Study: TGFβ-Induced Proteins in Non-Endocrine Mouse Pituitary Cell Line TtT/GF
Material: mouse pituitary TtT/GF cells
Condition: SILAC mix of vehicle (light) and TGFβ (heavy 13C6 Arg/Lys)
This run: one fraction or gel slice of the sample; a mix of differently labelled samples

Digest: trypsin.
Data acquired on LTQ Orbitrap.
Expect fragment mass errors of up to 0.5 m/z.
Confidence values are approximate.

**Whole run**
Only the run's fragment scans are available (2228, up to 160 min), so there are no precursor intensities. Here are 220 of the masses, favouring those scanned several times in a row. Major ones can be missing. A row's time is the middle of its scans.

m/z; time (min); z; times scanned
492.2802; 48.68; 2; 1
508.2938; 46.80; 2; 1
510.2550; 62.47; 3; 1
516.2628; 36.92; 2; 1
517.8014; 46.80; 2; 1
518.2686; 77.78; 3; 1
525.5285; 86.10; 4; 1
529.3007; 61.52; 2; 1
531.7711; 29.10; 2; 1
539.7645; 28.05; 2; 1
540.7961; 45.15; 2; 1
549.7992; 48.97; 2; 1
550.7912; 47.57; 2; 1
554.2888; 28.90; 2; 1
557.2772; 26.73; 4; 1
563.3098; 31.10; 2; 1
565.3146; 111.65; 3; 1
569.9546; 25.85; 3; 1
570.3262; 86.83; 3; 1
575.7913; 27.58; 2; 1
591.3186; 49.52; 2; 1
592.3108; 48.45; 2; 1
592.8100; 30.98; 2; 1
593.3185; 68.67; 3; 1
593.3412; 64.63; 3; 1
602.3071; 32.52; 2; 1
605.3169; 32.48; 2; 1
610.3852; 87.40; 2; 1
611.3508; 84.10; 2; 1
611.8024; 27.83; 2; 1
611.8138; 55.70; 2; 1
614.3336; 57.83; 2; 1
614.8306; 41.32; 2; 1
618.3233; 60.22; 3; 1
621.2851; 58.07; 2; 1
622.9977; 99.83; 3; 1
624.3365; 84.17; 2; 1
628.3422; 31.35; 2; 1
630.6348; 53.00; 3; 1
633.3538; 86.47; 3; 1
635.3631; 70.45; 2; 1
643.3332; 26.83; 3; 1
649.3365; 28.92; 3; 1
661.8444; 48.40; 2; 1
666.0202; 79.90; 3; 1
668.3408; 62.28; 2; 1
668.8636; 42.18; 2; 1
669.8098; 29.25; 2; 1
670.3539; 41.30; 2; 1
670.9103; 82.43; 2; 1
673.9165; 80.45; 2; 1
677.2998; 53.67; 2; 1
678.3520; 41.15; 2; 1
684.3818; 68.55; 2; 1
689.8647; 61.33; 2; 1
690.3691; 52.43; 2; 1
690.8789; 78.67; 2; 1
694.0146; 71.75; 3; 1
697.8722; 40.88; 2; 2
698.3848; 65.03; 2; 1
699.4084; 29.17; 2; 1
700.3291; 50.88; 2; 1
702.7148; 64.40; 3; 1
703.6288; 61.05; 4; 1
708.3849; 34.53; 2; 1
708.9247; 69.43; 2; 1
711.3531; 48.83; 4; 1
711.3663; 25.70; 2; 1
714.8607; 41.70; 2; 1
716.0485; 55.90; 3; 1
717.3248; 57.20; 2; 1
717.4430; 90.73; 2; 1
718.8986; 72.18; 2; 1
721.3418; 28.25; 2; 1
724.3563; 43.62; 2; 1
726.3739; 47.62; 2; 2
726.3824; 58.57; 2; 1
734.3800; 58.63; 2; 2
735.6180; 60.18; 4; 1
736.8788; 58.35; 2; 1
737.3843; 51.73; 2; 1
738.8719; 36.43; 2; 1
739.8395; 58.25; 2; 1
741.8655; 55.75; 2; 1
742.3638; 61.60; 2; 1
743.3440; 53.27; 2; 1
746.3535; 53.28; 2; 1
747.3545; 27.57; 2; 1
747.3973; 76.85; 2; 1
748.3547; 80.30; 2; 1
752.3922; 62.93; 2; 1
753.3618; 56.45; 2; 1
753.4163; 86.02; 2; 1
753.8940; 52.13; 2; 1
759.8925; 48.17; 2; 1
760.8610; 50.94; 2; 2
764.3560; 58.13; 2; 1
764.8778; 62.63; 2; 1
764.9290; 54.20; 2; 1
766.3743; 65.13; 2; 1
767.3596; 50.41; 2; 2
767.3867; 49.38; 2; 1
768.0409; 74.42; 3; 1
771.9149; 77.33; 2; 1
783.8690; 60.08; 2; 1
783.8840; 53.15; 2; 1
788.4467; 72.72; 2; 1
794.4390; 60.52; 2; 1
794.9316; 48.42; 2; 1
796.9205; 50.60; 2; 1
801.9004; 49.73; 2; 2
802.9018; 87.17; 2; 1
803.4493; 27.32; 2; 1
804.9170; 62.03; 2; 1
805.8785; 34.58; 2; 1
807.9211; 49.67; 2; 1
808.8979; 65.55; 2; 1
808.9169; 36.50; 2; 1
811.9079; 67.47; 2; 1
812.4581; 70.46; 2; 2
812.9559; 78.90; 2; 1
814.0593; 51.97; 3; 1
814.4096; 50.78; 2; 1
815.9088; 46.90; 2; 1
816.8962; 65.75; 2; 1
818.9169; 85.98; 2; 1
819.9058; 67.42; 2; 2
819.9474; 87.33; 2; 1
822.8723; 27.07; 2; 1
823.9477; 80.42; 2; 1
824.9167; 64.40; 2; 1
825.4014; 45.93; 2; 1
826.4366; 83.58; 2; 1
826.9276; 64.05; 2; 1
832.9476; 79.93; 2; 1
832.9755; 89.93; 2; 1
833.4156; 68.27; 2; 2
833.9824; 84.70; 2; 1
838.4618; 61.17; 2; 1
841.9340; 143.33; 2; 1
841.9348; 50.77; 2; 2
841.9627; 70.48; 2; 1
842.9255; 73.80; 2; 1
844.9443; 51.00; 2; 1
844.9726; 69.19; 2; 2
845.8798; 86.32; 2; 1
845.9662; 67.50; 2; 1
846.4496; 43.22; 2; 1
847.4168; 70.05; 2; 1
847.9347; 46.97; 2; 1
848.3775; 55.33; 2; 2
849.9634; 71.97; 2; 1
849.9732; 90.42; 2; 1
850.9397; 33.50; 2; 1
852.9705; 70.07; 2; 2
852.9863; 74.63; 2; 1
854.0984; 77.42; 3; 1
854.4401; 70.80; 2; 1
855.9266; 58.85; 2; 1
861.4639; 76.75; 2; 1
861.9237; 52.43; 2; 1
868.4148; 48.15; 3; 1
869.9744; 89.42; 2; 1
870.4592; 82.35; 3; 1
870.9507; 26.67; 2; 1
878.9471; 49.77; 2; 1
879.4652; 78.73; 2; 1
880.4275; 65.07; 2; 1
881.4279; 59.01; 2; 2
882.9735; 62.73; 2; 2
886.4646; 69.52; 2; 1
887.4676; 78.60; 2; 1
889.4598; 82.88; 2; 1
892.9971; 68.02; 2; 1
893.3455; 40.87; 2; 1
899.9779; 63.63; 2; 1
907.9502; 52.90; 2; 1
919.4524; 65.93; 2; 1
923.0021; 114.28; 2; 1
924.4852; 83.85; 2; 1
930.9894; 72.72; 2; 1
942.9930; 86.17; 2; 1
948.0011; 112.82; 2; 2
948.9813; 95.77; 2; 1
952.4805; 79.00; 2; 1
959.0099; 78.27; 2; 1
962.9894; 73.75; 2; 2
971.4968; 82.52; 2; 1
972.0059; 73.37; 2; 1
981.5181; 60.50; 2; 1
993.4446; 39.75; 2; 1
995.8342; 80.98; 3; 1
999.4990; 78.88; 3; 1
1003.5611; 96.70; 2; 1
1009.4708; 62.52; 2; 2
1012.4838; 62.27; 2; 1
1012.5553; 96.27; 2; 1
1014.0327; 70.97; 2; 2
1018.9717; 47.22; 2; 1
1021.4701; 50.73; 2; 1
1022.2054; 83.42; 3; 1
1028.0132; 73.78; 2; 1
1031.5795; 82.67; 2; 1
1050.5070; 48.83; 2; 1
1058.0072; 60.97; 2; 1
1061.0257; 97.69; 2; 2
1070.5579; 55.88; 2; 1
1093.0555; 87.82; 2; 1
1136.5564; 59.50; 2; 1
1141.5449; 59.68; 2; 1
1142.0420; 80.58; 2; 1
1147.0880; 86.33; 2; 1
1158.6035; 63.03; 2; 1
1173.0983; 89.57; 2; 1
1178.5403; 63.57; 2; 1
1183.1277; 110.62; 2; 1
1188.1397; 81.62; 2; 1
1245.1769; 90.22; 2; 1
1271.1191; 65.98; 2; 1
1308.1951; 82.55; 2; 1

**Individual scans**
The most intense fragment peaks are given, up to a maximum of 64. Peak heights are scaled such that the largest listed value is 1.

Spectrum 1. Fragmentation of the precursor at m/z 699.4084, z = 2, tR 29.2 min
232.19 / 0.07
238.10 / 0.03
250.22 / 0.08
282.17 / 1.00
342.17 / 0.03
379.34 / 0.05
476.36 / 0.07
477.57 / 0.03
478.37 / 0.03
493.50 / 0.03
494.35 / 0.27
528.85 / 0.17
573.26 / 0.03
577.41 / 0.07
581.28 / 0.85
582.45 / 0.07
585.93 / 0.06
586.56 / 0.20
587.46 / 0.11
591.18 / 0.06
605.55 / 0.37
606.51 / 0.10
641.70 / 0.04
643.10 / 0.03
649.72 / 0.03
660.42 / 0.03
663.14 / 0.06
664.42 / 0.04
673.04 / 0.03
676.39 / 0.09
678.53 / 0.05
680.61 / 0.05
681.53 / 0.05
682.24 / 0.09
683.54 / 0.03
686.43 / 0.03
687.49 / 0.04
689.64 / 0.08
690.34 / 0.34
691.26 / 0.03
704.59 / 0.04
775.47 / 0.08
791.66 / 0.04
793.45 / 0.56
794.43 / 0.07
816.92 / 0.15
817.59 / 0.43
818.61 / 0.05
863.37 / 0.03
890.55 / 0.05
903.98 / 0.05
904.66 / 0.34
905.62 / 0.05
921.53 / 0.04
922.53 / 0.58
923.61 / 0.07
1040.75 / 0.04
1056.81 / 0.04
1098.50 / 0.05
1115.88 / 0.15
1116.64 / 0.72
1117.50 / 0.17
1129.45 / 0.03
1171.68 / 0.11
Sequence: LIDK[Label:13C(6)]EVISPDTR[Label:13C(6)]
How sure: firm
Runners-up: -
Source protein: NADH-cytochrome b5 reductase 3 (Cyb5r3, Q9DCN2)
Interpreted peaks: y(2) 282.17; y(5) 581.28; b(10) 1116.64; y(8) 922.53; y(7) 793.45; b(7) 817.59; b(5) 605.55; precursor-18^2 690.34; b(8) 904.66; y(4) 494.35; y(10)^2 586.56; b(10) M+1 1117.50; y(9)^2 528.85; y(10) 1171.68; b(5) M+1 606.51; y(6)-18 676.39; y(7)-18 775.47; y(7) M+1 794.43; y(5) M+1 582.45; b(4) 476.36; y(8) M+1 923.61; a(5) 577.41; b(8) M+1 905.62; b(7) M+1 818.61; b(6) 704.59; b(6)-17 687.49; b(6)-18 686.43; b(3) 342.17

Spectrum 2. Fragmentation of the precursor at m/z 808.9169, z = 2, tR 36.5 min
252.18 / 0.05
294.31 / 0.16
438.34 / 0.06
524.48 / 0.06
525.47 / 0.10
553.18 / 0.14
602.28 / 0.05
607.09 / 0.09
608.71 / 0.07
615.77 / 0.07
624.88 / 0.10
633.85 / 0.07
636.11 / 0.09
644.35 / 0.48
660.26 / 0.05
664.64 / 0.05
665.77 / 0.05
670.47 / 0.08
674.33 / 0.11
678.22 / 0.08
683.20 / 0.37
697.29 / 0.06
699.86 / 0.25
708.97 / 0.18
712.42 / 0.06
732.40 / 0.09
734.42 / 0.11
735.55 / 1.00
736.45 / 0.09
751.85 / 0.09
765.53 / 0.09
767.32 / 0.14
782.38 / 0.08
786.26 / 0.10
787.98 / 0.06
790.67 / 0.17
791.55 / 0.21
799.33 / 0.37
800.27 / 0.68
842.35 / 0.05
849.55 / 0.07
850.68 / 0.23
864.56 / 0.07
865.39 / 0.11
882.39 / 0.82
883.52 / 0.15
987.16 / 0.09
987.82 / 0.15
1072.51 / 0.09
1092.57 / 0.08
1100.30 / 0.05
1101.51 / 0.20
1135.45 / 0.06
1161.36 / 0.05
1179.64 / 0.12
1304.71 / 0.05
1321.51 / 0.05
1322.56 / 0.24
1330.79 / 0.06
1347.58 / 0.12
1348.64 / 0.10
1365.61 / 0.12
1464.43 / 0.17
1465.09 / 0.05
Sequence: SLEGENHDPLSSVVK[Label:13C(6)]
How sure: firm
Runners-up: -
Source protein: Nestin (Nes, Q6P5H2)
Interpreted peaks: y(7) 735.55; b(8) 882.39; precursor-18^2 800.27; y(12)^2 644.35; b(13)^2 683.20; y(8) 850.68; y(10) 1101.51; y(13)^2 708.97; y(9) 987.82; b(8) M+1 883.52; b(7) 767.32; b(13)-18 1347.58; b(11) 1179.64; b(13) 1365.61; b(8)-17 865.39; y(5) 525.47; y(14)^2 765.53; y(7) M+1 736.45; y(11)-18^2 607.09; b(10) 1092.57; b(12)^2 633.85; y(11)^2 615.77; b(8)-18 864.56; y(4) 438.34; a(6) 602.28; b(11)-18 1161.36; y(2) 252.18

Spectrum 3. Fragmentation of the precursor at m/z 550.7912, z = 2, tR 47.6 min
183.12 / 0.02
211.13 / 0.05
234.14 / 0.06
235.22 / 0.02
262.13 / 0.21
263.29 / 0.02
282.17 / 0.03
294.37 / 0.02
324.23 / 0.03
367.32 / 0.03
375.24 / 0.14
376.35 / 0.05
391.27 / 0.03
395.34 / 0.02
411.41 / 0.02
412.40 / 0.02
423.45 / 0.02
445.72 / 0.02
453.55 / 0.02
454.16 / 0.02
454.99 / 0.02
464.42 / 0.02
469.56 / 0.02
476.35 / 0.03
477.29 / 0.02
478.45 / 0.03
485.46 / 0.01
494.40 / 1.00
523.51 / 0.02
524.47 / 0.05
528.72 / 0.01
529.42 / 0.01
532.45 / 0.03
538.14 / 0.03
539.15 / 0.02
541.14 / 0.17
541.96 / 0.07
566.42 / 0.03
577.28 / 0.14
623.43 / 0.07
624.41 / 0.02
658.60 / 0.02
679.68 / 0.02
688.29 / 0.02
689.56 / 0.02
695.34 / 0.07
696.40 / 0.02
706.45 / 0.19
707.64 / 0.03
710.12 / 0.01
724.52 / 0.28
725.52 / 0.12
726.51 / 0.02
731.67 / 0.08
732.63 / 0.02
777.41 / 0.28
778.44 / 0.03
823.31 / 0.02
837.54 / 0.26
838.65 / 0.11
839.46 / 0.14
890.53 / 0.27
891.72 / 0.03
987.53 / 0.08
Sequence: IPLAEWESR
How sure: firm
Runners-up: -
Source protein: Cytochrome b-c1 complex subunit 1, mitochondrial (Uqcrc1, Q9CZ13)
Interpreted peaks: y(8)^2 494.40; y(6) 777.41; y(7) 890.53; y(2) 262.13; y(5) 706.45; b(7) 839.46; y(4) 577.28; y(8) 987.53; b(5) 524.47; b(2) 211.13; y(3) 391.27; y(6) M+1 778.44; a(4) 367.32; b(3) 324.23; y(5) M+1 707.64; y(7) M+1 891.72; y(5)-18 688.29; a(2) 183.12; b(4) 395.34

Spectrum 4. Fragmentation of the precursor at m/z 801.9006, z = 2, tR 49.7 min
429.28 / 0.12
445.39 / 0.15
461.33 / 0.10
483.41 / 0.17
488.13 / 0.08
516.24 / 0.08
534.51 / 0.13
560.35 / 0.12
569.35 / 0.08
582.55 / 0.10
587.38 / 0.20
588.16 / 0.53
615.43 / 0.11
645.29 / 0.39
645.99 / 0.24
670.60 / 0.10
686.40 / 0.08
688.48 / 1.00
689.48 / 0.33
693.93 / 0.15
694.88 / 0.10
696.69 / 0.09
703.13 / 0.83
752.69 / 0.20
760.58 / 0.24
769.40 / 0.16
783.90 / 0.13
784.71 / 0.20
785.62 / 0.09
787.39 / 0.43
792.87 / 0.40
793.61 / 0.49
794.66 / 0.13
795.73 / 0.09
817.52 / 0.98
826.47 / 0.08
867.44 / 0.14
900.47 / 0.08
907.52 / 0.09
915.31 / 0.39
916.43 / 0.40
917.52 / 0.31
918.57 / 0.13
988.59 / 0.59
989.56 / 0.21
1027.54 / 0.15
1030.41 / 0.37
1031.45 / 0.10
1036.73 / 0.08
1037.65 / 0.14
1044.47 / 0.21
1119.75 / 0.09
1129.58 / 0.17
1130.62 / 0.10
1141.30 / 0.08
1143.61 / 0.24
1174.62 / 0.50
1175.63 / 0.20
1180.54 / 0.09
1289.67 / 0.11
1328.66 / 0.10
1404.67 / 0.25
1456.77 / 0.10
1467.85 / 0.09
Sequence: VVDDWANDGWGLKK
How sure: firm
Runners-up: -
Source protein: Calnexin (Canx, P35564)
Interpreted peaks: y(6) 688.48; y(12)^2 703.13; y(9) 988.59; y(10)^2 588.16; y(10) 1174.62; precursor-18^2 792.87; y(11)^2 645.29; b(8) 915.31; y(6) M+1 689.48; y(8) 917.52; y(12) 1404.67; y(9) M+1 989.56; a(5) 587.38; y(10) M+1 1175.63; y(4) 445.39; y(8) M+1 918.57; b(4) 429.28; y(11) 1289.67; b(5) 615.43; b(12) 1328.66; b(13) 1456.77; b(6) 686.40; y(8)-17 900.47

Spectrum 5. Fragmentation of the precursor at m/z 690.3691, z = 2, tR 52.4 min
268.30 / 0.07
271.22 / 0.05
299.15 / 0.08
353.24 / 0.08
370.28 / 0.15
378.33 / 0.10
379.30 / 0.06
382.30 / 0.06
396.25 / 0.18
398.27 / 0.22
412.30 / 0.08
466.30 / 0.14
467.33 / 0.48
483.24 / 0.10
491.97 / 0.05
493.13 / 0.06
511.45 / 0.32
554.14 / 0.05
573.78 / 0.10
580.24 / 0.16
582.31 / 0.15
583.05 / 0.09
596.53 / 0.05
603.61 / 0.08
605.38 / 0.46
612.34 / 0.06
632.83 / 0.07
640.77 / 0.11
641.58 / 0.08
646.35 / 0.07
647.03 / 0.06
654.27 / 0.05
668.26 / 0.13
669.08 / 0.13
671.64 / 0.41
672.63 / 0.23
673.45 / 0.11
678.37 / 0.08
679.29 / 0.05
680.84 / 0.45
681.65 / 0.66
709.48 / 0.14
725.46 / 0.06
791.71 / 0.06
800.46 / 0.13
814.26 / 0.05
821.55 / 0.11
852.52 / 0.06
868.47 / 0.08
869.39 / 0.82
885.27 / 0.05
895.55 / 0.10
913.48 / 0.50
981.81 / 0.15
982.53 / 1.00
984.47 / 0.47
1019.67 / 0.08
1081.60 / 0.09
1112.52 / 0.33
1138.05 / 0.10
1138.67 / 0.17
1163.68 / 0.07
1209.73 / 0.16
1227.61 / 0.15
Sequence: VAAGVLC[Carbamidomethyl]ELAQDK[Label:13C(6)]
How sure: firm
Runners-up: -
Source protein: Catenin beta-1 (Ctnnb1, Q02248) (or a close relative)
Interpreted peaks: y(8) 982.53; y(7) 869.39; precursor-18^2 681.65; b(9) 913.48; y(4) 467.33; b(10) 984.47; y(11)^2 605.38; b(11) 1112.52; b(6) 511.45; b(5) 398.27; y(3) 396.25; y(10) 1138.67; y(5) 580.24; y(11) 1209.73; a(5) 370.28; b(12) 1227.61; y(6) 709.48; b(8) 800.46; y(12)^2 640.77; y(3)-18 378.33; b(9)-18 895.55; y(9) 1081.60; b(4) 299.15; y(2) 268.30; y(7)-17 852.52; y(8)^2 491.97; a(4) 271.22

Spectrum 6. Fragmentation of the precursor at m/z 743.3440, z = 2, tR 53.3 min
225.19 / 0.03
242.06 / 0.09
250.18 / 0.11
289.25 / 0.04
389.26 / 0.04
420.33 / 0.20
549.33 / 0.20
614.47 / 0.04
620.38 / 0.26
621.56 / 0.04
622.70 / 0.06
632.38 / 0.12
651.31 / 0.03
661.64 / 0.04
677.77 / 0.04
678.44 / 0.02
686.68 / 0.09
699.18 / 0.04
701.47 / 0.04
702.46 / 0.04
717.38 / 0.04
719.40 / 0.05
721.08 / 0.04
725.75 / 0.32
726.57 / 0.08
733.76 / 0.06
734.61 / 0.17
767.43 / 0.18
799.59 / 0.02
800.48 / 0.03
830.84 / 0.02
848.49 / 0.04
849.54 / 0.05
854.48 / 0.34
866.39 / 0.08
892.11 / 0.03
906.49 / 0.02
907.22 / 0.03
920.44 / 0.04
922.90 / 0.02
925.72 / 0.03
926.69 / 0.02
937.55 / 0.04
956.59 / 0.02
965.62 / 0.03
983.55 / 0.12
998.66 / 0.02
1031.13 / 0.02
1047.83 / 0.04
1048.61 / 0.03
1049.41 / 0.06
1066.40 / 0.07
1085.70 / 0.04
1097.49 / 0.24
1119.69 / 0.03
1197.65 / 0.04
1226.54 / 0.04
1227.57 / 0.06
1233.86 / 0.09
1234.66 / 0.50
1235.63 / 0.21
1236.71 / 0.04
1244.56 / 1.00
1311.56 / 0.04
Sequence: IQFNESFAEMNR
How sure: firm
Runners-up: -
Source protein: Cytochrome c oxidase subunit 4 isoform 1, mitochondrial (Cox4i1, P19783)
Interpreted peaks: y(10) 1244.56; y(7) 854.48; y(5) 620.38; y(9) 1097.49; y(3) 420.33; y(4) 549.33; y(6) 767.43; precursor-18^2 734.61; y(8) 983.55; b(5) 632.38; y(11)^2 686.68; b(2) 242.06; b(7) 866.39; y(10)-17 1227.57; b(7)-17 849.54; b(6) 719.40; b(8) 937.55; b(3) 389.26; b(6)-18 701.47; y(10)-18 1226.54; y(5) M+1 621.56; b(8)-17 920.44; b(11) 1311.56; b(7)-18 848.49; b(10) 1197.65; y(2) 289.25; b(2)-17 225.19

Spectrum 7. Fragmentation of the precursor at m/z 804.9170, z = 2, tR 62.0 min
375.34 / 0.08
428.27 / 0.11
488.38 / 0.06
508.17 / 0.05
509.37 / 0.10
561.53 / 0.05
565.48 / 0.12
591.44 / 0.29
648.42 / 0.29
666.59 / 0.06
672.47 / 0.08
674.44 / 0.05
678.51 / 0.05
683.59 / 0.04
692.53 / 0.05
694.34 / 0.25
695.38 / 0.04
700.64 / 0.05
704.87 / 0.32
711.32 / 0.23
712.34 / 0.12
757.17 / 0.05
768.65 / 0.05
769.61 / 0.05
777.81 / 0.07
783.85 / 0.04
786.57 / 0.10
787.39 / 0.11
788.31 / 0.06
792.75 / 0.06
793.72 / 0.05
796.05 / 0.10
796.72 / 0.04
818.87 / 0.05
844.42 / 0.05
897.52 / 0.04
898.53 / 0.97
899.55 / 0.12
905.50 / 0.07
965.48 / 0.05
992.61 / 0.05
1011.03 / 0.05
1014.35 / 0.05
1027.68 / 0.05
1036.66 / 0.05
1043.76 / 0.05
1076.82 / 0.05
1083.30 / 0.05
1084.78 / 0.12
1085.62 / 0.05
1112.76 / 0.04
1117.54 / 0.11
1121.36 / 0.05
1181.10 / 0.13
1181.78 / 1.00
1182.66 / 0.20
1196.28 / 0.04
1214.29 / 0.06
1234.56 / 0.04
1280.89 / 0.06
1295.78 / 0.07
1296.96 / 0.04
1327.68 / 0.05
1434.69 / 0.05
Sequence: SLQYGEQVSEILSR
How sure: good
Runners-up: -
Source protein: DnaJ heat shock protein family (Hsp40) member C13 (Dnajc13, D4AFX7)
Interpreted peaks: y(12)^2 704.87; y(10) 1117.54; y(7)-17 786.57; precursor-18^2 796.05; y(3) 375.34; b(8) 905.50; y(11) 1280.89; y(4) 488.38; b(6) 678.51; b(9) 992.61; b(13) 1434.69; b(11) 1234.56

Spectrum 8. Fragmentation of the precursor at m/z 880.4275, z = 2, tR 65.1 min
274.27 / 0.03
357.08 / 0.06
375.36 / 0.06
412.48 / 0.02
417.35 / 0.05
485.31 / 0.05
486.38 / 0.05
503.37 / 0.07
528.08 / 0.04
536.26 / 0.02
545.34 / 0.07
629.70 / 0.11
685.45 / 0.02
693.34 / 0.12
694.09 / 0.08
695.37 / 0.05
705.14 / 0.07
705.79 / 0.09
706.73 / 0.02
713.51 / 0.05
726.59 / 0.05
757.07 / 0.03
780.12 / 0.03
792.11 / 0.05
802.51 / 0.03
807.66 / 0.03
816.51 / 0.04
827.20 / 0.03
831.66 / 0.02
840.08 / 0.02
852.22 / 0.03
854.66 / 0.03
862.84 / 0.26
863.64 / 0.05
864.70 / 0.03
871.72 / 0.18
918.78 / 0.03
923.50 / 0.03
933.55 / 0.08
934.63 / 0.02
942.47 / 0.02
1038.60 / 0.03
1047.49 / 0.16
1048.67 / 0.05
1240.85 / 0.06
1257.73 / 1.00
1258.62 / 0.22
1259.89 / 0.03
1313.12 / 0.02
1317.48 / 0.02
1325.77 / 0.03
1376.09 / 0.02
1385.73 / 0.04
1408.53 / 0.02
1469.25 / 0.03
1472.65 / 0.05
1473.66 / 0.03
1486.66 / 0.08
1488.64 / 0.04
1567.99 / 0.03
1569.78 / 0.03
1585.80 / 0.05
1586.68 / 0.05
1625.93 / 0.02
Sequence: C[Carbamidomethyl]LTQPLNDLC[Carbamidomethyl]QELR
How sure: firm
Runners-up: -
Source protein: Retinoic acid early-inducible protein 1-epsilon (Raet1e, Q9CZQ6)
Interpreted peaks: y(10) 1257.73; y(10) M+1 1258.62; precursor-18^2 871.72; y(8) 1047.49; y(11)^2 693.34; y(10)^2 629.70; y(12) 1486.66; y(7) 933.55; b(4) 503.37; y(4) 545.34; b(3) 375.36; y(8) M+1 1048.67; b(6) 713.51; b(13) M+1 1586.68; b(4)-18 485.31; b(6)-18 695.37; b(13) 1585.80; y(3) 417.35; b(12) 1472.65; y(11) 1385.73; b(11)-18 1325.77; b(12) M+1 1473.66; b(9)-17 1038.60; b(2) 274.27; b(8) 942.47; a(6) 685.45; y(7) M+1 934.63

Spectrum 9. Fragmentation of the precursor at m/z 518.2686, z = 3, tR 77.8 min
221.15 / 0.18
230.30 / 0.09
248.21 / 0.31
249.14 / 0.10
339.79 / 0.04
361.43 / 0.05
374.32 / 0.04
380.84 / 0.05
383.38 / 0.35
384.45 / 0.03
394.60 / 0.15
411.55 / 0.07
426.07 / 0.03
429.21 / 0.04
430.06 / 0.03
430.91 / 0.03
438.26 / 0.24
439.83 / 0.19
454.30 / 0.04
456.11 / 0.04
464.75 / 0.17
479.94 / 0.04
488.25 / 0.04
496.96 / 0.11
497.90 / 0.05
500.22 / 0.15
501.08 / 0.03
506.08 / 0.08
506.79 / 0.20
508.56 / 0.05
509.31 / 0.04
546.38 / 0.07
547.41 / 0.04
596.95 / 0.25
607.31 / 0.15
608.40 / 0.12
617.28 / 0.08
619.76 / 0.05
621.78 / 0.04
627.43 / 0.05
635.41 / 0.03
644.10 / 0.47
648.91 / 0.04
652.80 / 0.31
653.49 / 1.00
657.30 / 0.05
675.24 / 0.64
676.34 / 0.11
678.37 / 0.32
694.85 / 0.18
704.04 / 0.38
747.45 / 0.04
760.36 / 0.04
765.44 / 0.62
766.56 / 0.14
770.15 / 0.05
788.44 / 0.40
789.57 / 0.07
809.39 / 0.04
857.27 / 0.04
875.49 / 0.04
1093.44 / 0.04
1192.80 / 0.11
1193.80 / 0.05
Sequence: TFAPEEISAM[Oxidation]VLTK
How sure: firm
Runners-up: -
Source protein: Endoplasmic reticulum chaperone BiP (Hspa5, P20029)
Interpreted peaks: b(12)^2 653.49; b(6) 675.24; y(7) 765.44; b(7) 788.44; b(13)^2 704.04; y(7)^2 383.38; y(6) 678.37; y(12)^2 652.80; y(2) 248.21; b(11)^2 596.95; b(8)^2 438.26; y(8)^2 439.83; b(13)-18^2 694.85; a(2) 221.15; b(9)-18^2 464.75; b(7)^2 394.60; y(5) 607.31; y(7) M+1 766.56; b(6) M+1 676.34; y(11)^2 617.28; b(5) 546.38; b(7) M+1 789.57; b(6)-18 657.30; b(8)-18^2 429.21; y(7)-18^2 374.32; y(7)-18 747.45; b(8) 875.49; b(10) 1093.44; y(6)^2 339.79

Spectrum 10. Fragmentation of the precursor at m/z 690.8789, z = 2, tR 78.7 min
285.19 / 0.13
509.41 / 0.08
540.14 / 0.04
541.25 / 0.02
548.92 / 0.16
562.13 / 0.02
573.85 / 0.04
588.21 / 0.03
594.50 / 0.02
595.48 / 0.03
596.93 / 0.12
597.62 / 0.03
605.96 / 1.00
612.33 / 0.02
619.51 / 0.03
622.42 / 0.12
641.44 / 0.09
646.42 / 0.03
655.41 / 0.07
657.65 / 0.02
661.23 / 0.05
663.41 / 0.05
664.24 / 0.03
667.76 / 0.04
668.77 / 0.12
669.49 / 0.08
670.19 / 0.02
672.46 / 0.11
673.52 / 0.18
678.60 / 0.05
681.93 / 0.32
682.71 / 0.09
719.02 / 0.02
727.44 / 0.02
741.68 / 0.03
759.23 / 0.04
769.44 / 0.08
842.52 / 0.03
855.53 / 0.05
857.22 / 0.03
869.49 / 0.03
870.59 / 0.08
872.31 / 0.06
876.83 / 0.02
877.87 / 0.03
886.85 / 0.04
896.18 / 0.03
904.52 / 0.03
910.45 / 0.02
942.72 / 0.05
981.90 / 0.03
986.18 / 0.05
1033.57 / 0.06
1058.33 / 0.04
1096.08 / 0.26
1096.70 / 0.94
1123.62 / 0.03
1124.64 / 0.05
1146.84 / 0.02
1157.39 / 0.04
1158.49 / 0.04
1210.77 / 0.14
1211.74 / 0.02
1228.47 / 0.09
Sequence: GINPETFLNEIK[Label:13C(6)]
How sure: firm
Runners-up: -
Source protein: Integrin alpha-11 (Itga11, P61622)
Interpreted peaks: y(10)^2 605.96; y(9) 1096.70; precursor-18^2 681.93; y(9)^2 548.92; y(10) 1210.77; b(3) 285.19; y(5) 622.42; y(10)-18^2 596.93; b(11) 1228.47; y(4) 509.41; y(6) 769.44; y(7) 870.59; b(8)-17 855.53; b(6) 612.33

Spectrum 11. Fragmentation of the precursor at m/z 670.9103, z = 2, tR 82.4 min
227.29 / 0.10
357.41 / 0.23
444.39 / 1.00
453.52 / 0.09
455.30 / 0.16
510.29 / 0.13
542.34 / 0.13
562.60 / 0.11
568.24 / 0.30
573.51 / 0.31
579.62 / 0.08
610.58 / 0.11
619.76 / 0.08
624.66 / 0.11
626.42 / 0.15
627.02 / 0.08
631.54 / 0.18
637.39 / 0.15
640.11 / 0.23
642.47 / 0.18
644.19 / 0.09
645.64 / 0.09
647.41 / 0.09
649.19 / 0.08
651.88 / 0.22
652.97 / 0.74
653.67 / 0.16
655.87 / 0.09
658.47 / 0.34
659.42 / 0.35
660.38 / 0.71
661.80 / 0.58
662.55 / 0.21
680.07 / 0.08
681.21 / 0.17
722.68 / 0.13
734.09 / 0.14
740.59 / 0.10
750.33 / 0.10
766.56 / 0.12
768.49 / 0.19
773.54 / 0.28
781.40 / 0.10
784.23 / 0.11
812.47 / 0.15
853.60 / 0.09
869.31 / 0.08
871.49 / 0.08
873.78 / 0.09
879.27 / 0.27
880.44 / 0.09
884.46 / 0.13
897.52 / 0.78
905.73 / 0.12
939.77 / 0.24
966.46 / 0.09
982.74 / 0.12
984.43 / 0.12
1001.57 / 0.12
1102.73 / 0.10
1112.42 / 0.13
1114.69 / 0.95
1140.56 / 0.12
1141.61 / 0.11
Sequence: IILDLISESPIK
How sure: good
Runners-up: -
Source protein: Heterogeneous nuclear ribonucleoprotein K (Hnrnpk, P61979)
Interpreted peaks: y(4) 444.39; y(10) 1114.69; b(8) 897.52; y(6) 660.38; precursor-18^2 661.80; y(5) 573.51; b(5) 568.24; y(7) 773.54; y(3) 357.41; b(7) 768.49; b(4) 455.30; b(9) or y(9)-17 984.43; y(9) 1001.57; b(2) 227.29

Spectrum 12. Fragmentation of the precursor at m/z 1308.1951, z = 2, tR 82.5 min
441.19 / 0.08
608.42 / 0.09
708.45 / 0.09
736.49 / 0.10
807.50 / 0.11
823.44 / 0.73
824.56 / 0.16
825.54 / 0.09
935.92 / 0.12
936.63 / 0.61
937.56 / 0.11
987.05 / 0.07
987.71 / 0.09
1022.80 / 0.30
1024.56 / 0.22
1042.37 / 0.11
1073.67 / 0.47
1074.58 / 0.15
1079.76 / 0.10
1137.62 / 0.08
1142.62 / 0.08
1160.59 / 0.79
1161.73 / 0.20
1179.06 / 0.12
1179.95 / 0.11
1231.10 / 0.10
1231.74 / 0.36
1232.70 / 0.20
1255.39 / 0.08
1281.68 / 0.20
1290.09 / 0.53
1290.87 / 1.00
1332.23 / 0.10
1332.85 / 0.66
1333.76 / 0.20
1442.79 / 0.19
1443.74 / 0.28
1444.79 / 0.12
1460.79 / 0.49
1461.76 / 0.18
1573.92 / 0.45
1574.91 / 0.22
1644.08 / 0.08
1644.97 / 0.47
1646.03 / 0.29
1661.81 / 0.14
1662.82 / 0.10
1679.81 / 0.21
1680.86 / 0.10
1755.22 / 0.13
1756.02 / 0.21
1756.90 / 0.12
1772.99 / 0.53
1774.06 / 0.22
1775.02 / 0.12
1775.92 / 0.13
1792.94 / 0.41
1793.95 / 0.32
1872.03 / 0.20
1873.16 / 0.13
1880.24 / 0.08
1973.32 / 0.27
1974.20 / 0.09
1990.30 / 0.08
Sequence: EETVLATVQALQTASHLSQQADLR[Label:13C(6)]
How sure: firm
Runners-up: -
Source protein: Dolichyl-diphosphooligosaccharide--protein glycosyltransferase subunit 2 (Rpn2, Q9DBG6)
Interpreted peaks: y(10) 1160.59; y(7) 823.44; y(12) 1332.85; y(8) 936.63; y(16) 1772.99; y(13) 1460.79; y(9) 1073.67; y(15) 1644.97; y(14) 1573.92; b(17) 1792.94; y(11) 1231.74; b(17) M+1 1793.95; y(19)^2 1022.80; y(15) M+1 1646.03; y(13)-17 1443.74; y(16) M+1 1774.06; b(10)-18 1024.56; y(14) M+1 1574.91; b(16) 1679.81; y(16)-17 1756.02; y(17) 1872.03; y(10) M+1 1161.73; y(12) M+1 1333.76; y(11) M+1 1232.70; y(13)-18 1442.79; y(13) M+1 1461.76; y(7) M+1 824.56; y(9) M+1 1074.58; y(17) M+1 1873.16; y(13)-17 M+1 1444.79; y(16)-17 M+1 1756.90; y(8) M+1 937.56; b(16) M+1 1680.86; y(6) 736.49; y(5) 608.42; b(4)-18 441.19; b(18) 1880.24; y(10)-18 1142.62; b(11)-18 1137.62; y(18)^2 987.05

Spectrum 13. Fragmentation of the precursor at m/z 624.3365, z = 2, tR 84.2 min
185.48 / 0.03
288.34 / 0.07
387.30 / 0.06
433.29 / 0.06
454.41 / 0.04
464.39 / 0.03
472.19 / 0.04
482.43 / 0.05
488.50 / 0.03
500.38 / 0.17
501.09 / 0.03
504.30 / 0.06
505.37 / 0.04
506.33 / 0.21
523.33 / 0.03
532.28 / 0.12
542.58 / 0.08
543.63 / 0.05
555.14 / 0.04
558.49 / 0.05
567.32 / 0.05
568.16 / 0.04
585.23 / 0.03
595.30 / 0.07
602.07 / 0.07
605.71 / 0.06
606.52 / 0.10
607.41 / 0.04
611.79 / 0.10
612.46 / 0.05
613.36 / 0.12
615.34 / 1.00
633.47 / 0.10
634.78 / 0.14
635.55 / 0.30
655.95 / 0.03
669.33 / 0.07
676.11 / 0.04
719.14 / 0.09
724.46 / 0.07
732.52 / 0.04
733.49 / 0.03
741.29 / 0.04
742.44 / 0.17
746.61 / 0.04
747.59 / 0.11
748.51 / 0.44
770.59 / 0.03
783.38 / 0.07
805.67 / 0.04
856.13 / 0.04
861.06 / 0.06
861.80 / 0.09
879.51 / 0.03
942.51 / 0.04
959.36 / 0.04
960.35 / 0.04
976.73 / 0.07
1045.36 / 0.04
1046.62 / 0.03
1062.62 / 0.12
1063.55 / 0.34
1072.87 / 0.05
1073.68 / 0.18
Sequence: LEGAEIEAFLR
How sure: firm
Runners-up: -
Source protein: 1-phosphatidylinositol 4,5-bisphosphate phosphodiesterase delta-3 (Plcd3, Q8K2J0)
Interpreted peaks: precursor-18^2 615.34; y(6) 748.51; y(5) 635.55; y(4) 506.33; b(10) 1073.68; b(5) 500.38; b(7) 742.44; b(6) 613.36; y(2) 288.34; b(7)-18 724.46; b(9)-18 942.51

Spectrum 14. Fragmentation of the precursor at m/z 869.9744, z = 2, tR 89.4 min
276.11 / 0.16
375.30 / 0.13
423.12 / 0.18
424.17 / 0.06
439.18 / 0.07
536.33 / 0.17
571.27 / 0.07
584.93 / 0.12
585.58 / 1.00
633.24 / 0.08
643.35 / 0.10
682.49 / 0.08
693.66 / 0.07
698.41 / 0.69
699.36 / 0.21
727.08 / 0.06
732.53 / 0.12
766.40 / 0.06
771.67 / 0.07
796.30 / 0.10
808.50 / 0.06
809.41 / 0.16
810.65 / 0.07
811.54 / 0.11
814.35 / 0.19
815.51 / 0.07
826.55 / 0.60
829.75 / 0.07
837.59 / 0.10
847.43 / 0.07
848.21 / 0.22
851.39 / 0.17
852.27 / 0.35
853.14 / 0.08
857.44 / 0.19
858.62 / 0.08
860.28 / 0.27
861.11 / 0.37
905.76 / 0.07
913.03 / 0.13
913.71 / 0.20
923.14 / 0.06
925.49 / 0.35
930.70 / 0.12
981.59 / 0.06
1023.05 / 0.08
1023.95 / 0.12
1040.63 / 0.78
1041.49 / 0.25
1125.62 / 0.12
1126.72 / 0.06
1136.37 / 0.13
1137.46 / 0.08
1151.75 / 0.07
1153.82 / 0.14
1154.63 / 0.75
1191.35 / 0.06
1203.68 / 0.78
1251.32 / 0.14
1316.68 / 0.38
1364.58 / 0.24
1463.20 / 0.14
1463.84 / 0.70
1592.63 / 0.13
Sequence: FQFLYDVQLPIVEK
How sure: firm
Runners-up: -
Source protein: Monofunctional C1-tetrahydrofolate synthase, mitochondrial (Mthfd1l, Q3V3R1)
Interpreted peaks: y(10) 1203.68; y(9) 1040.63; b(9) 1154.63; y(12) 1463.84; y(6) 698.41; y(7) 826.55; y(11) 1316.68; precursor-18^2 861.11; y(8) 925.49; b(11) 1364.58; b(5) 699.36; b(6) 814.35; b(3) 423.12; b(4) 536.33; y(2) or b(2) 276.11; y(7)-17 809.41; y(3) 375.30; y(12)^2 732.53; b(6)-18 or y(13)^2 796.30; b(6) M+1 815.51; b(3) M+1 424.17; y(7)-18 808.50

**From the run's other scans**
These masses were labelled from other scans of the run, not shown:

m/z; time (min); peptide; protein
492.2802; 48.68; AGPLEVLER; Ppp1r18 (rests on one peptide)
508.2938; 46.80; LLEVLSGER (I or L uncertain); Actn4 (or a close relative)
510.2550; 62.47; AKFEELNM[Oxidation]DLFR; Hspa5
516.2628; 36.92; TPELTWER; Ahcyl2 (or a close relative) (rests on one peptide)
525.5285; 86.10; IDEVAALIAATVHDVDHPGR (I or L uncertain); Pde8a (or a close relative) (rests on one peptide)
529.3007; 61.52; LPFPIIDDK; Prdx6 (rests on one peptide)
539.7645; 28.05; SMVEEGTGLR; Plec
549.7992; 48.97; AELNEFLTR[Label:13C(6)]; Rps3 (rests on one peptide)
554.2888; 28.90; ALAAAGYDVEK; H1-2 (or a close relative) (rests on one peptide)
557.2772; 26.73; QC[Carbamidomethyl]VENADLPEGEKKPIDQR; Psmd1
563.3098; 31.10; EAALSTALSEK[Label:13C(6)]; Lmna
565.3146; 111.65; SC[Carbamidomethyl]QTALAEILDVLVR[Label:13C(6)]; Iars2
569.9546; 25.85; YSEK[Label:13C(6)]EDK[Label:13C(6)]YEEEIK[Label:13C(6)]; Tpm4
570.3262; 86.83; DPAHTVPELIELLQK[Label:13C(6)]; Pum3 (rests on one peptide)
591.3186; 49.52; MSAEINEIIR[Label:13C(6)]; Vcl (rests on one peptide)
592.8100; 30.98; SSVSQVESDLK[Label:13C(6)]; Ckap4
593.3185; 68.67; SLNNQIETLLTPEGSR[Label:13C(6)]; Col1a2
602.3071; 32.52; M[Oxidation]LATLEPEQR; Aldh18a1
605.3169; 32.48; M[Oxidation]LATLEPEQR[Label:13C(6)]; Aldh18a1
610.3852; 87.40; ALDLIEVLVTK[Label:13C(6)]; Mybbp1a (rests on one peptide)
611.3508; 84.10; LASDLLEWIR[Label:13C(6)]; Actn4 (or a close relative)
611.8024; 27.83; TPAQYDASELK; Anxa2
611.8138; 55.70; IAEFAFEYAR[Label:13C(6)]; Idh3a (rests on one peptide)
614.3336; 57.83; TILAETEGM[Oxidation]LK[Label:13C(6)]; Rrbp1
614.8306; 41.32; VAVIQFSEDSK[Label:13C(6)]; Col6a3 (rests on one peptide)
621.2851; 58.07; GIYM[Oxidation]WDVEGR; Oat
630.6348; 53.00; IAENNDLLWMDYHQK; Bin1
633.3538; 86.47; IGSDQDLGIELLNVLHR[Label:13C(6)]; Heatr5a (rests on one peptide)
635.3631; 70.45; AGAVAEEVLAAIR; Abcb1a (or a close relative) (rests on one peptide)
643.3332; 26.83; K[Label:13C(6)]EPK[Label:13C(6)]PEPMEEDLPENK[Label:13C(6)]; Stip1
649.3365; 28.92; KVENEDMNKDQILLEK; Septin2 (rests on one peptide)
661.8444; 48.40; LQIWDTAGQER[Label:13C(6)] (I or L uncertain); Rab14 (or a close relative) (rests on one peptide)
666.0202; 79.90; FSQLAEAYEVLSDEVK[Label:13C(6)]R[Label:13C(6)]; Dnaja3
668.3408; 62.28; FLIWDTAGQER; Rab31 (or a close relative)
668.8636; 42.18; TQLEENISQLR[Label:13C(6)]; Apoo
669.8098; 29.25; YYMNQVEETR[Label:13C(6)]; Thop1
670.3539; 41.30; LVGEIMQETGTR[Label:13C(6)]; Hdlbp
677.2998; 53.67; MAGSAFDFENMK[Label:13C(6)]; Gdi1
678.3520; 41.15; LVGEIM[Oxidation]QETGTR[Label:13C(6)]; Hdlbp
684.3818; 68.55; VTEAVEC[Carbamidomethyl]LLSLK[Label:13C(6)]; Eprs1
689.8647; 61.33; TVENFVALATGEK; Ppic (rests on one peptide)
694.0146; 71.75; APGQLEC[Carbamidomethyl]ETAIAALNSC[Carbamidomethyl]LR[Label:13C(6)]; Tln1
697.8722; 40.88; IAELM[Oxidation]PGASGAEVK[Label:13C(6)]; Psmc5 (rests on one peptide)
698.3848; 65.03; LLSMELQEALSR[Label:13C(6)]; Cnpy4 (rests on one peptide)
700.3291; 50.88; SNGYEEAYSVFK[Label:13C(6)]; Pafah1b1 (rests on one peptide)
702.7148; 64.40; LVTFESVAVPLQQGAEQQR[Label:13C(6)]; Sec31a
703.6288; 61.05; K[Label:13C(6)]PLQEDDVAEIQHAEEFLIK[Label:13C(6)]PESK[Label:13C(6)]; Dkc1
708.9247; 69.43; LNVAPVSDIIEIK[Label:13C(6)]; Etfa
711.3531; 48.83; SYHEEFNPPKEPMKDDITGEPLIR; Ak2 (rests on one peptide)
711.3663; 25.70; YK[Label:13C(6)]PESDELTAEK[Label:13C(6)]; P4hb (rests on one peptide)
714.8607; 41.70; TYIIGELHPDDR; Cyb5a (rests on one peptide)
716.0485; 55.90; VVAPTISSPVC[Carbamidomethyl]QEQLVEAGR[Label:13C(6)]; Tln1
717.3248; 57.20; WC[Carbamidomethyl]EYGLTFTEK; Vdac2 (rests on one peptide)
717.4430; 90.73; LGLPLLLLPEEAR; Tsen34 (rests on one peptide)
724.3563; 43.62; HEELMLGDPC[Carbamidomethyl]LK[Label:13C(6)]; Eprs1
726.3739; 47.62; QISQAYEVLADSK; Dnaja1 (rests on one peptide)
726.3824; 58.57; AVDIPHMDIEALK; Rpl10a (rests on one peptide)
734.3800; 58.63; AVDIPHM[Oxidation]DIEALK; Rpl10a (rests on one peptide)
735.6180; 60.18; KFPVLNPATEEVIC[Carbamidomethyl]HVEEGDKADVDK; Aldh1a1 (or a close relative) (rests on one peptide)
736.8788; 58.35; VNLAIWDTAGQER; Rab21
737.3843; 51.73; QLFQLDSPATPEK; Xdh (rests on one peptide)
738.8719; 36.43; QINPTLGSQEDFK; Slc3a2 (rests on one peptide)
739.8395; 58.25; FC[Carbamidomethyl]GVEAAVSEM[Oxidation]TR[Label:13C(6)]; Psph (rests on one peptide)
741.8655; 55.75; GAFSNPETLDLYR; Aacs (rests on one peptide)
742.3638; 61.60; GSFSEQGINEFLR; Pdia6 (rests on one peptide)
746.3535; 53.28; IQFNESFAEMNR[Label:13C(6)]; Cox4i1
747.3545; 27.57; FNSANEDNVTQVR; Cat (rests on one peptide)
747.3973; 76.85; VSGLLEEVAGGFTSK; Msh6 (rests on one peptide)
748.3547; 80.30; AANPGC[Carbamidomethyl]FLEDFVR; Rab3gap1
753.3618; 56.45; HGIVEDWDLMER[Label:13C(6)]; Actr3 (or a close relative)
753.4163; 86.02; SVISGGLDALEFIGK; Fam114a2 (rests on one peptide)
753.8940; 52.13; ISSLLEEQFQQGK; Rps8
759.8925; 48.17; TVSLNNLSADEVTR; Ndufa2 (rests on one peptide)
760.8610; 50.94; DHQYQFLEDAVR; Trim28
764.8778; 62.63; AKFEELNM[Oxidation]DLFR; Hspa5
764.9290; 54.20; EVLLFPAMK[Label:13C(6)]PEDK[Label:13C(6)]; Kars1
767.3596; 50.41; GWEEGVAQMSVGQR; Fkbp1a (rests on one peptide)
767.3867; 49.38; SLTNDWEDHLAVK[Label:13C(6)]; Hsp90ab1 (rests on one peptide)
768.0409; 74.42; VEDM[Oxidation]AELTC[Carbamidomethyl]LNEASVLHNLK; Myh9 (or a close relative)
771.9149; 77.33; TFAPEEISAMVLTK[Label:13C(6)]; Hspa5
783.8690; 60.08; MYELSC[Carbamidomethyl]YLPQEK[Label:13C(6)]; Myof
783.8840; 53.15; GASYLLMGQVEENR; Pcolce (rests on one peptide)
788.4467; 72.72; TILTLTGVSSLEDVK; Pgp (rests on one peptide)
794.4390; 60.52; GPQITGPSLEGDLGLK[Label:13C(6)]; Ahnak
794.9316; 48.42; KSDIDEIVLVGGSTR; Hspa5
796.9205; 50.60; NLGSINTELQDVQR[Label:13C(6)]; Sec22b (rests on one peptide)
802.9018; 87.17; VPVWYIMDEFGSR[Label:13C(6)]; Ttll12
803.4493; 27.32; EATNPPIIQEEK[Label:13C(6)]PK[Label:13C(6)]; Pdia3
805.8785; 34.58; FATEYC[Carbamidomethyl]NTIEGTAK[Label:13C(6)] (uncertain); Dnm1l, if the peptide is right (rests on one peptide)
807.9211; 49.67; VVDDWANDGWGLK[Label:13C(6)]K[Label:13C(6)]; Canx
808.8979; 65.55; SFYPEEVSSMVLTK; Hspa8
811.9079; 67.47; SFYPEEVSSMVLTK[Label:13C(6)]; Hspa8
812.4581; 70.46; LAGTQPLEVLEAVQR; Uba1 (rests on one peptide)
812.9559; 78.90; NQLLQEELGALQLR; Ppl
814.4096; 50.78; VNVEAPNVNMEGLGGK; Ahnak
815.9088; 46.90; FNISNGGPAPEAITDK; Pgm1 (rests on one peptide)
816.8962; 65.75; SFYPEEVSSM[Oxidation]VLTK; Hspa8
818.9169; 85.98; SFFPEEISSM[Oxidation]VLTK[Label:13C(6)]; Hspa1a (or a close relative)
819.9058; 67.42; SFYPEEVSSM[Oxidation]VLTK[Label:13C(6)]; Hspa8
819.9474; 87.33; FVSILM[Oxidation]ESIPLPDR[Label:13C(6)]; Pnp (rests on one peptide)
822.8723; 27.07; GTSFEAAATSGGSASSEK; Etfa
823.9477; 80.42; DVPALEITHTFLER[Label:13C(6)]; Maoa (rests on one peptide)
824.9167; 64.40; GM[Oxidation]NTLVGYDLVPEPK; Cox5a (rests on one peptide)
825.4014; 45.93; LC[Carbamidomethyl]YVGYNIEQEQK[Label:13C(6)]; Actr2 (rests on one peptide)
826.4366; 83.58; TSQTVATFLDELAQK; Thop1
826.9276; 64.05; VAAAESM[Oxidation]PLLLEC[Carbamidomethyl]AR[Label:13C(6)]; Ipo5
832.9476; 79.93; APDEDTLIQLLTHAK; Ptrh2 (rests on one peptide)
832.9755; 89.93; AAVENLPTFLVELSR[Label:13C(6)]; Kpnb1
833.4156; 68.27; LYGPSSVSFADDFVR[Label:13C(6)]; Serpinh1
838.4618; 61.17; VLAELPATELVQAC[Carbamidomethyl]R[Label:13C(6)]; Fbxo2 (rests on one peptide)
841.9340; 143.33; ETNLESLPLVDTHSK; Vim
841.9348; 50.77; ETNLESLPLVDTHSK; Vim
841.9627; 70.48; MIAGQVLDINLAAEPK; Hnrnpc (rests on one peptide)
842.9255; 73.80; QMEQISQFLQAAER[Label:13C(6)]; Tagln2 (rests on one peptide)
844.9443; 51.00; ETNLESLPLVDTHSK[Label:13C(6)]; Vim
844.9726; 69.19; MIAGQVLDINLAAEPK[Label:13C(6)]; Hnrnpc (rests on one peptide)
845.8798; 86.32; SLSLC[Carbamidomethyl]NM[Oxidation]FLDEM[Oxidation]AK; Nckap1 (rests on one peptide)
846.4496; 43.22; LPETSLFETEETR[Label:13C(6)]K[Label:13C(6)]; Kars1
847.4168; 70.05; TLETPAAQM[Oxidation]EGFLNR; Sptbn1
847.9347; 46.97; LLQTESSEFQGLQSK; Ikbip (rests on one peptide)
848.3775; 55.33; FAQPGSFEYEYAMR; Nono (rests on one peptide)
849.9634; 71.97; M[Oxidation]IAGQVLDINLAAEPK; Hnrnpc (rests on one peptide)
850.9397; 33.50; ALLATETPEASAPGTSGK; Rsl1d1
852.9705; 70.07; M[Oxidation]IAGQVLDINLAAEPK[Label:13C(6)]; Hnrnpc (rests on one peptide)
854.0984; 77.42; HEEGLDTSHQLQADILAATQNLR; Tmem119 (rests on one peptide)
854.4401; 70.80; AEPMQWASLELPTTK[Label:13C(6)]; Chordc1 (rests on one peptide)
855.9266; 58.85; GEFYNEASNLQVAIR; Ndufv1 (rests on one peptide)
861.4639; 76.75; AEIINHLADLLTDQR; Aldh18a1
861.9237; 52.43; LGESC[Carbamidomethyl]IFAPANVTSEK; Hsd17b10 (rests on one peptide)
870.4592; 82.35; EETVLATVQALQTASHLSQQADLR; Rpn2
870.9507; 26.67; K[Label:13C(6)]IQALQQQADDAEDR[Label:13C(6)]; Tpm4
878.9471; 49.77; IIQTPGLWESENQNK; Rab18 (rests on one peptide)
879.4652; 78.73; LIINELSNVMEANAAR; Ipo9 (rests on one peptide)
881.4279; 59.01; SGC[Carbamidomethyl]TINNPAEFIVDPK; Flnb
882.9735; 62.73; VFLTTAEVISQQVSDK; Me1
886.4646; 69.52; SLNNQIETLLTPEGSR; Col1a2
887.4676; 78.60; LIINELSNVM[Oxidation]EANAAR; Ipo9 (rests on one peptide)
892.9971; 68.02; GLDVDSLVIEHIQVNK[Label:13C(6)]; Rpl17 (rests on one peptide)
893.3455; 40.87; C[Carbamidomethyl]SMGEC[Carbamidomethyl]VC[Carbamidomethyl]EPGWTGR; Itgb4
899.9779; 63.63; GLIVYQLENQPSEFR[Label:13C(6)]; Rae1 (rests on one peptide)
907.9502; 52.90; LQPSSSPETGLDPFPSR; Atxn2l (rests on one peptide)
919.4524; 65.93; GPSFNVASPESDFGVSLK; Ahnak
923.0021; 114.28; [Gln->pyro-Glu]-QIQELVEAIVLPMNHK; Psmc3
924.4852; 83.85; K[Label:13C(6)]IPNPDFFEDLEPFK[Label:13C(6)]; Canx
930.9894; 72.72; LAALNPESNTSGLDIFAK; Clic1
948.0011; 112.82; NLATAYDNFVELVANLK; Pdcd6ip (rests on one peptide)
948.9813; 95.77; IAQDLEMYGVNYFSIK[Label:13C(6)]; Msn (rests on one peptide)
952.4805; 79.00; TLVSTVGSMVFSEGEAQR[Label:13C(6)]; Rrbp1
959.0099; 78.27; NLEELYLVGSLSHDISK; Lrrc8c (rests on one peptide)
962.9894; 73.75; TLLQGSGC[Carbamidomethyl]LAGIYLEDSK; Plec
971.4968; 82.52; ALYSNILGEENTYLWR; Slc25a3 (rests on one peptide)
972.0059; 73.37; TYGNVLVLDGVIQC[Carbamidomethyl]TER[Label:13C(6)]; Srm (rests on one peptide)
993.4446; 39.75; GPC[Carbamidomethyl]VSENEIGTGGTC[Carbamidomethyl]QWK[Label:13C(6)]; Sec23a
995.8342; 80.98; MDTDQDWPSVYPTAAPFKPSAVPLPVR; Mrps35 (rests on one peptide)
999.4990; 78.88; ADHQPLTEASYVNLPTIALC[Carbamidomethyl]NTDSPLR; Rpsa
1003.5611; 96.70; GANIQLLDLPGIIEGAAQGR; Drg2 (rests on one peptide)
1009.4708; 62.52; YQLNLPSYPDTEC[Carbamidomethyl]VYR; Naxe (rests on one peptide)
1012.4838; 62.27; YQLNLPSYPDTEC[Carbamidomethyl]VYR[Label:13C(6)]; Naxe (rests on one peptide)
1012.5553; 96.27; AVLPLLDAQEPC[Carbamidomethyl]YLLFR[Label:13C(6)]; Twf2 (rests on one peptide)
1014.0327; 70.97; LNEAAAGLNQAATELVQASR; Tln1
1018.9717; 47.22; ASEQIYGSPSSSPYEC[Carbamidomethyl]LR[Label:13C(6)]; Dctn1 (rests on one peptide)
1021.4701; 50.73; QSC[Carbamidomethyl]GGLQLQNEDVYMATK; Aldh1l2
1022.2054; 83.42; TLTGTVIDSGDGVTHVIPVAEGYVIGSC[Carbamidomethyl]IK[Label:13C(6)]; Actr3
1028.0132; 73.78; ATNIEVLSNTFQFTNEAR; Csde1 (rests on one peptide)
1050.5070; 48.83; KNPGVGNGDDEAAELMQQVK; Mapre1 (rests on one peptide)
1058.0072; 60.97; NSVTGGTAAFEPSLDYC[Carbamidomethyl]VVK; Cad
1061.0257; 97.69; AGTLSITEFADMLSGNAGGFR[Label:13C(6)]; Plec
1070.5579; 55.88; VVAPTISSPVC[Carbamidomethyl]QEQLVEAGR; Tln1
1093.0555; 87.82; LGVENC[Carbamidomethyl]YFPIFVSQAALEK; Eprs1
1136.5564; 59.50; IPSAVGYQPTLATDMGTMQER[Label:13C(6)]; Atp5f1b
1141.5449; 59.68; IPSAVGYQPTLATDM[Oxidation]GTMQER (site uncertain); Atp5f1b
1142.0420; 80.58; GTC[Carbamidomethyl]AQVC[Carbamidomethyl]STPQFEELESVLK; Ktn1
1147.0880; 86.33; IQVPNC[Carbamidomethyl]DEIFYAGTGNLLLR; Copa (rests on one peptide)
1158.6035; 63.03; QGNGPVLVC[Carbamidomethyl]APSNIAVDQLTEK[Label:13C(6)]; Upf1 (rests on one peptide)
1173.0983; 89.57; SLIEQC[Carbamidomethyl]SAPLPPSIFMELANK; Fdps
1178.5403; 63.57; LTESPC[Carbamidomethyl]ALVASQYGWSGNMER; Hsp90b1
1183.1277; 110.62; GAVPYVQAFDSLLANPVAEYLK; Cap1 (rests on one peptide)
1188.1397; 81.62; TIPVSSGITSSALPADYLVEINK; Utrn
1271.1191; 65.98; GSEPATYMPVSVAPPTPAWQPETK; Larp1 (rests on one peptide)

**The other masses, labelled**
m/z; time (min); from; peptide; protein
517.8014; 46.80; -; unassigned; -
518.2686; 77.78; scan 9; TFAPEEISAM[Oxidation]VLTK; Hspa5
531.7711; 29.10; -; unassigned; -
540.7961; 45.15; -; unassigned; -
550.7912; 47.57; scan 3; IPLAEWESR; Uqcrc1
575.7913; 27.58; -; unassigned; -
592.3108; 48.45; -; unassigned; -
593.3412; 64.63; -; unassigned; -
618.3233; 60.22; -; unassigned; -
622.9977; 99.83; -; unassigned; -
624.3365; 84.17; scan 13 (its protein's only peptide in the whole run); LEGAEIEAFLR; Plcd3 (rests on one peptide)
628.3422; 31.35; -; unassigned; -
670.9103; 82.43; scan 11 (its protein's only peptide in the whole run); IILDLISESPIK; Hnrnpk (rests on one peptide)
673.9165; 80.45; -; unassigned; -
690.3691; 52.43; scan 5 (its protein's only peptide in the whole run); VAAGVLC[Carbamidomethyl]ELAQDK[Label:13C(6)]; Ctnnb1 (or a close relative) (rests on one peptide)
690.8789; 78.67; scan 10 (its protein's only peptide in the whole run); GINPETFLNEIK[Label:13C(6)]; Itga11 (rests on one peptide)
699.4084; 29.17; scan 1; LIDK[Label:13C(6)]EVISPDTR[Label:13C(6)]; Cyb5r3
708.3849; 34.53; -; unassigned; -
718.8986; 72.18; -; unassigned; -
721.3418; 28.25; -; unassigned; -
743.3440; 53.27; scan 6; IQFNESFAEMNR; Cox4i1
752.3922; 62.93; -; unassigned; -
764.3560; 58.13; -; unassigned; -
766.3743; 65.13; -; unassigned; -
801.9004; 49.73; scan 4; VVDDWANDGWGLKK; Canx
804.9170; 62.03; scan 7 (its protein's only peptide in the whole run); SLQYGEQVSEILSR; Dnajc13 (rests on one peptide)
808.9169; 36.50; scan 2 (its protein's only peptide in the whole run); SLEGENHDPLSSVVK[Label:13C(6)]; Nes (rests on one peptide)
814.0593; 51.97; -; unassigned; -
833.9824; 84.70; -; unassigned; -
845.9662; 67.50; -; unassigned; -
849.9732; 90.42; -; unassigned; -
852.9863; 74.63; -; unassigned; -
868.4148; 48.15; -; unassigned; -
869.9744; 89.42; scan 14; FQFLYDVQLPIVEK; Mthfd1l
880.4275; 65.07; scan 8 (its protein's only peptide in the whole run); C[Carbamidomethyl]LTQPLNDLC[Carbamidomethyl]QELR; Raet1e (rests on one peptide)
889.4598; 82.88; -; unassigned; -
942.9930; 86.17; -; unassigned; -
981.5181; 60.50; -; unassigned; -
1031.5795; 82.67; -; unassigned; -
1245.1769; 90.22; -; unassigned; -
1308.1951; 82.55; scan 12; EETVLATVQALQTASHLSQQADLR[Label:13C(6)]; Rpn2

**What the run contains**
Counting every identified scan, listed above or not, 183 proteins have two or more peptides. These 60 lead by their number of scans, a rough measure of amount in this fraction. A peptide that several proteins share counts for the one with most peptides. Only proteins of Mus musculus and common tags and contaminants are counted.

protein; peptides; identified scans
Vimentin (Vim, P20152); 5; 144
Endoplasmic reticulum chaperone BiP (Hspa5, P20029); 7; 46
Plectin (Plec, Q9QXS1); 14; 29
Talin-1 (Tln1, P26039); 8; 23
Myosin-9 (Myh9, Q8VDD5); 9; 19
Alpha-actinin-4 (Actn4, P57780); 10; 17
Heat shock cognate 71 kDa protein (Hspa8, P63017); 3; 17
Filamin-A (Flna, Q8BTM8); 5; 14
Fructose-bisphosphate aldolase A (Aldoa, P05064); 3; 13
Filamin-B (Flnb, Q80X90); 8; 12
AHNAK nucleoprotein (Ahnak, E9Q616); 6; 12
Transitional endoplasmic reticulum ATPase (Vcp, Q01853); 5; 12
Ras GTPase-activating-like protein IQGAP1 (Iqgap1, Q9JKF1); 4; 11
Calnexin (Canx, P35564); 3; 11
Spectrin beta chain, non-erythrocytic 1 (Sptbn1, Q62261); 7; 10
Bifunctional glutamate/proline--tRNA ligase (Eprs1, Q8CGC7); 5; 10
Endoplasmin (Hsp90b1, P08113); 3; 10
Transketolase (Tkt, P40142); 2; 10
Ribosome-binding protein 1 (Rrbp1, Q99PL5); 5; 9
Prolow-density lipoprotein receptor-related protein 1 (Lrp1, Q91ZX7); 4; 9
Collagen alpha-2(I) chain (Col1a2, Q01149); 4; 9
Utrophin (Utrn, E9Q6R7); 5; 8
Fibronectin (Fn1, P11276); 4; 8
Staphylococcal nuclease domain-containing protein 1 (Snd1, Q78PY7); 3; 8
ATP synthase F(1) complex catalytic subunit beta, mitochondrial (Atp5f1b, P56480); 2; 8
Fibulin-2 (Fbln2, P37889); 5; 7
Protein disulfide-isomerase A3 (Pdia3, P27773); 4; 7
Prelamin-A/C (Lmna, P48678); 3; 7
Chloride intracellular channel protein 1 (Clic1, Q9Z1Q5); 3; 7
Asparagine--tRNA ligase, cytoplasmic (Nars1, Q8BP47); 3; 7
Monofunctional C1-tetrahydrofolate synthase, mitochondrial (Mthfd1l, Q3V3R1); 4; 6
NADP-dependent malic enzyme (Me1, P06801); 3; 6
Transcription intermediary factor 1-beta (Trim28, Q62318); 3; 6
Gelsolin (Gsn, P13020); 3; 6
60 kDa heat shock protein, mitochondrial (Hspd1, P63038); 3; 6
Electron transfer flavoprotein subunit alpha, mitochondrial (Etfa, Q99LC5); 3; 6
Mitochondrial 10-formyltetrahydrofolate dehydrogenase (Aldh1l2, Q8K009); 3; 6
Tropomyosin alpha-1 chain (Tpm1, P58771) (or a close relative); 3; 6
Heat shock 70 kDa protein 1A (Hspa1a, Q61696) (or a close relative); 3; 6
Ribonuclease inhibitor (Rnh1, Q91VI7); 3; 6
Serpin H1 (Serpinh1, P19324); 3; 6
Clathrin heavy chain 1 (Cltc, Q68FD5); 3; 6
Pyruvate kinase PKM (Pkm, P52480); 3; 6
Cytochrome b-c1 complex subunit 1, mitochondrial (Uqcrc1, Q9CZ13); 3; 6
Small ribosomal subunit protein eS8 (Rps8, P62242); 2; 6
Perilipin-3 (Plin3, Q9DBG5); 2; 6
Importin subunit beta-1 (Kpnb1, P70168); 2; 6
NADH-cytochrome b5 reductase 3 (Cyb5r3, Q9DCN2); 2; 6
Kinectin (Ktn1, Q61595); 4; 5
Neural cell adhesion molecule 1 (Ncam1, P13595); 4; 5
T-complex protein 1 subunit gamma (Cct3, P80318); 3; 5
Collagen alpha-1(XII) chain (Col12a1, Q60847); 3; 5
Cytoskeleton-associated protein 4 (Ckap4, Q8BMK4); 3; 5
Kinesin-1 heavy chain (Kif5b, Q61768); 3; 5
Vigilin (Hdlbp, Q8VDJ3); 3; 5
T-complex protein 1 subunit theta (Cct8, P42932); 3; 5
Importin-5 (Ipo5, Q8BKC5); 2; 5
Phosphoglycerate kinase 1 (Pgk1, P09411); 2; 5
Lysine--tRNA ligase (Kars1, Q99MN1); 2; 5
Tubulin beta-4B chain (Tubb4b, P68372) (or a close relative); 2; 5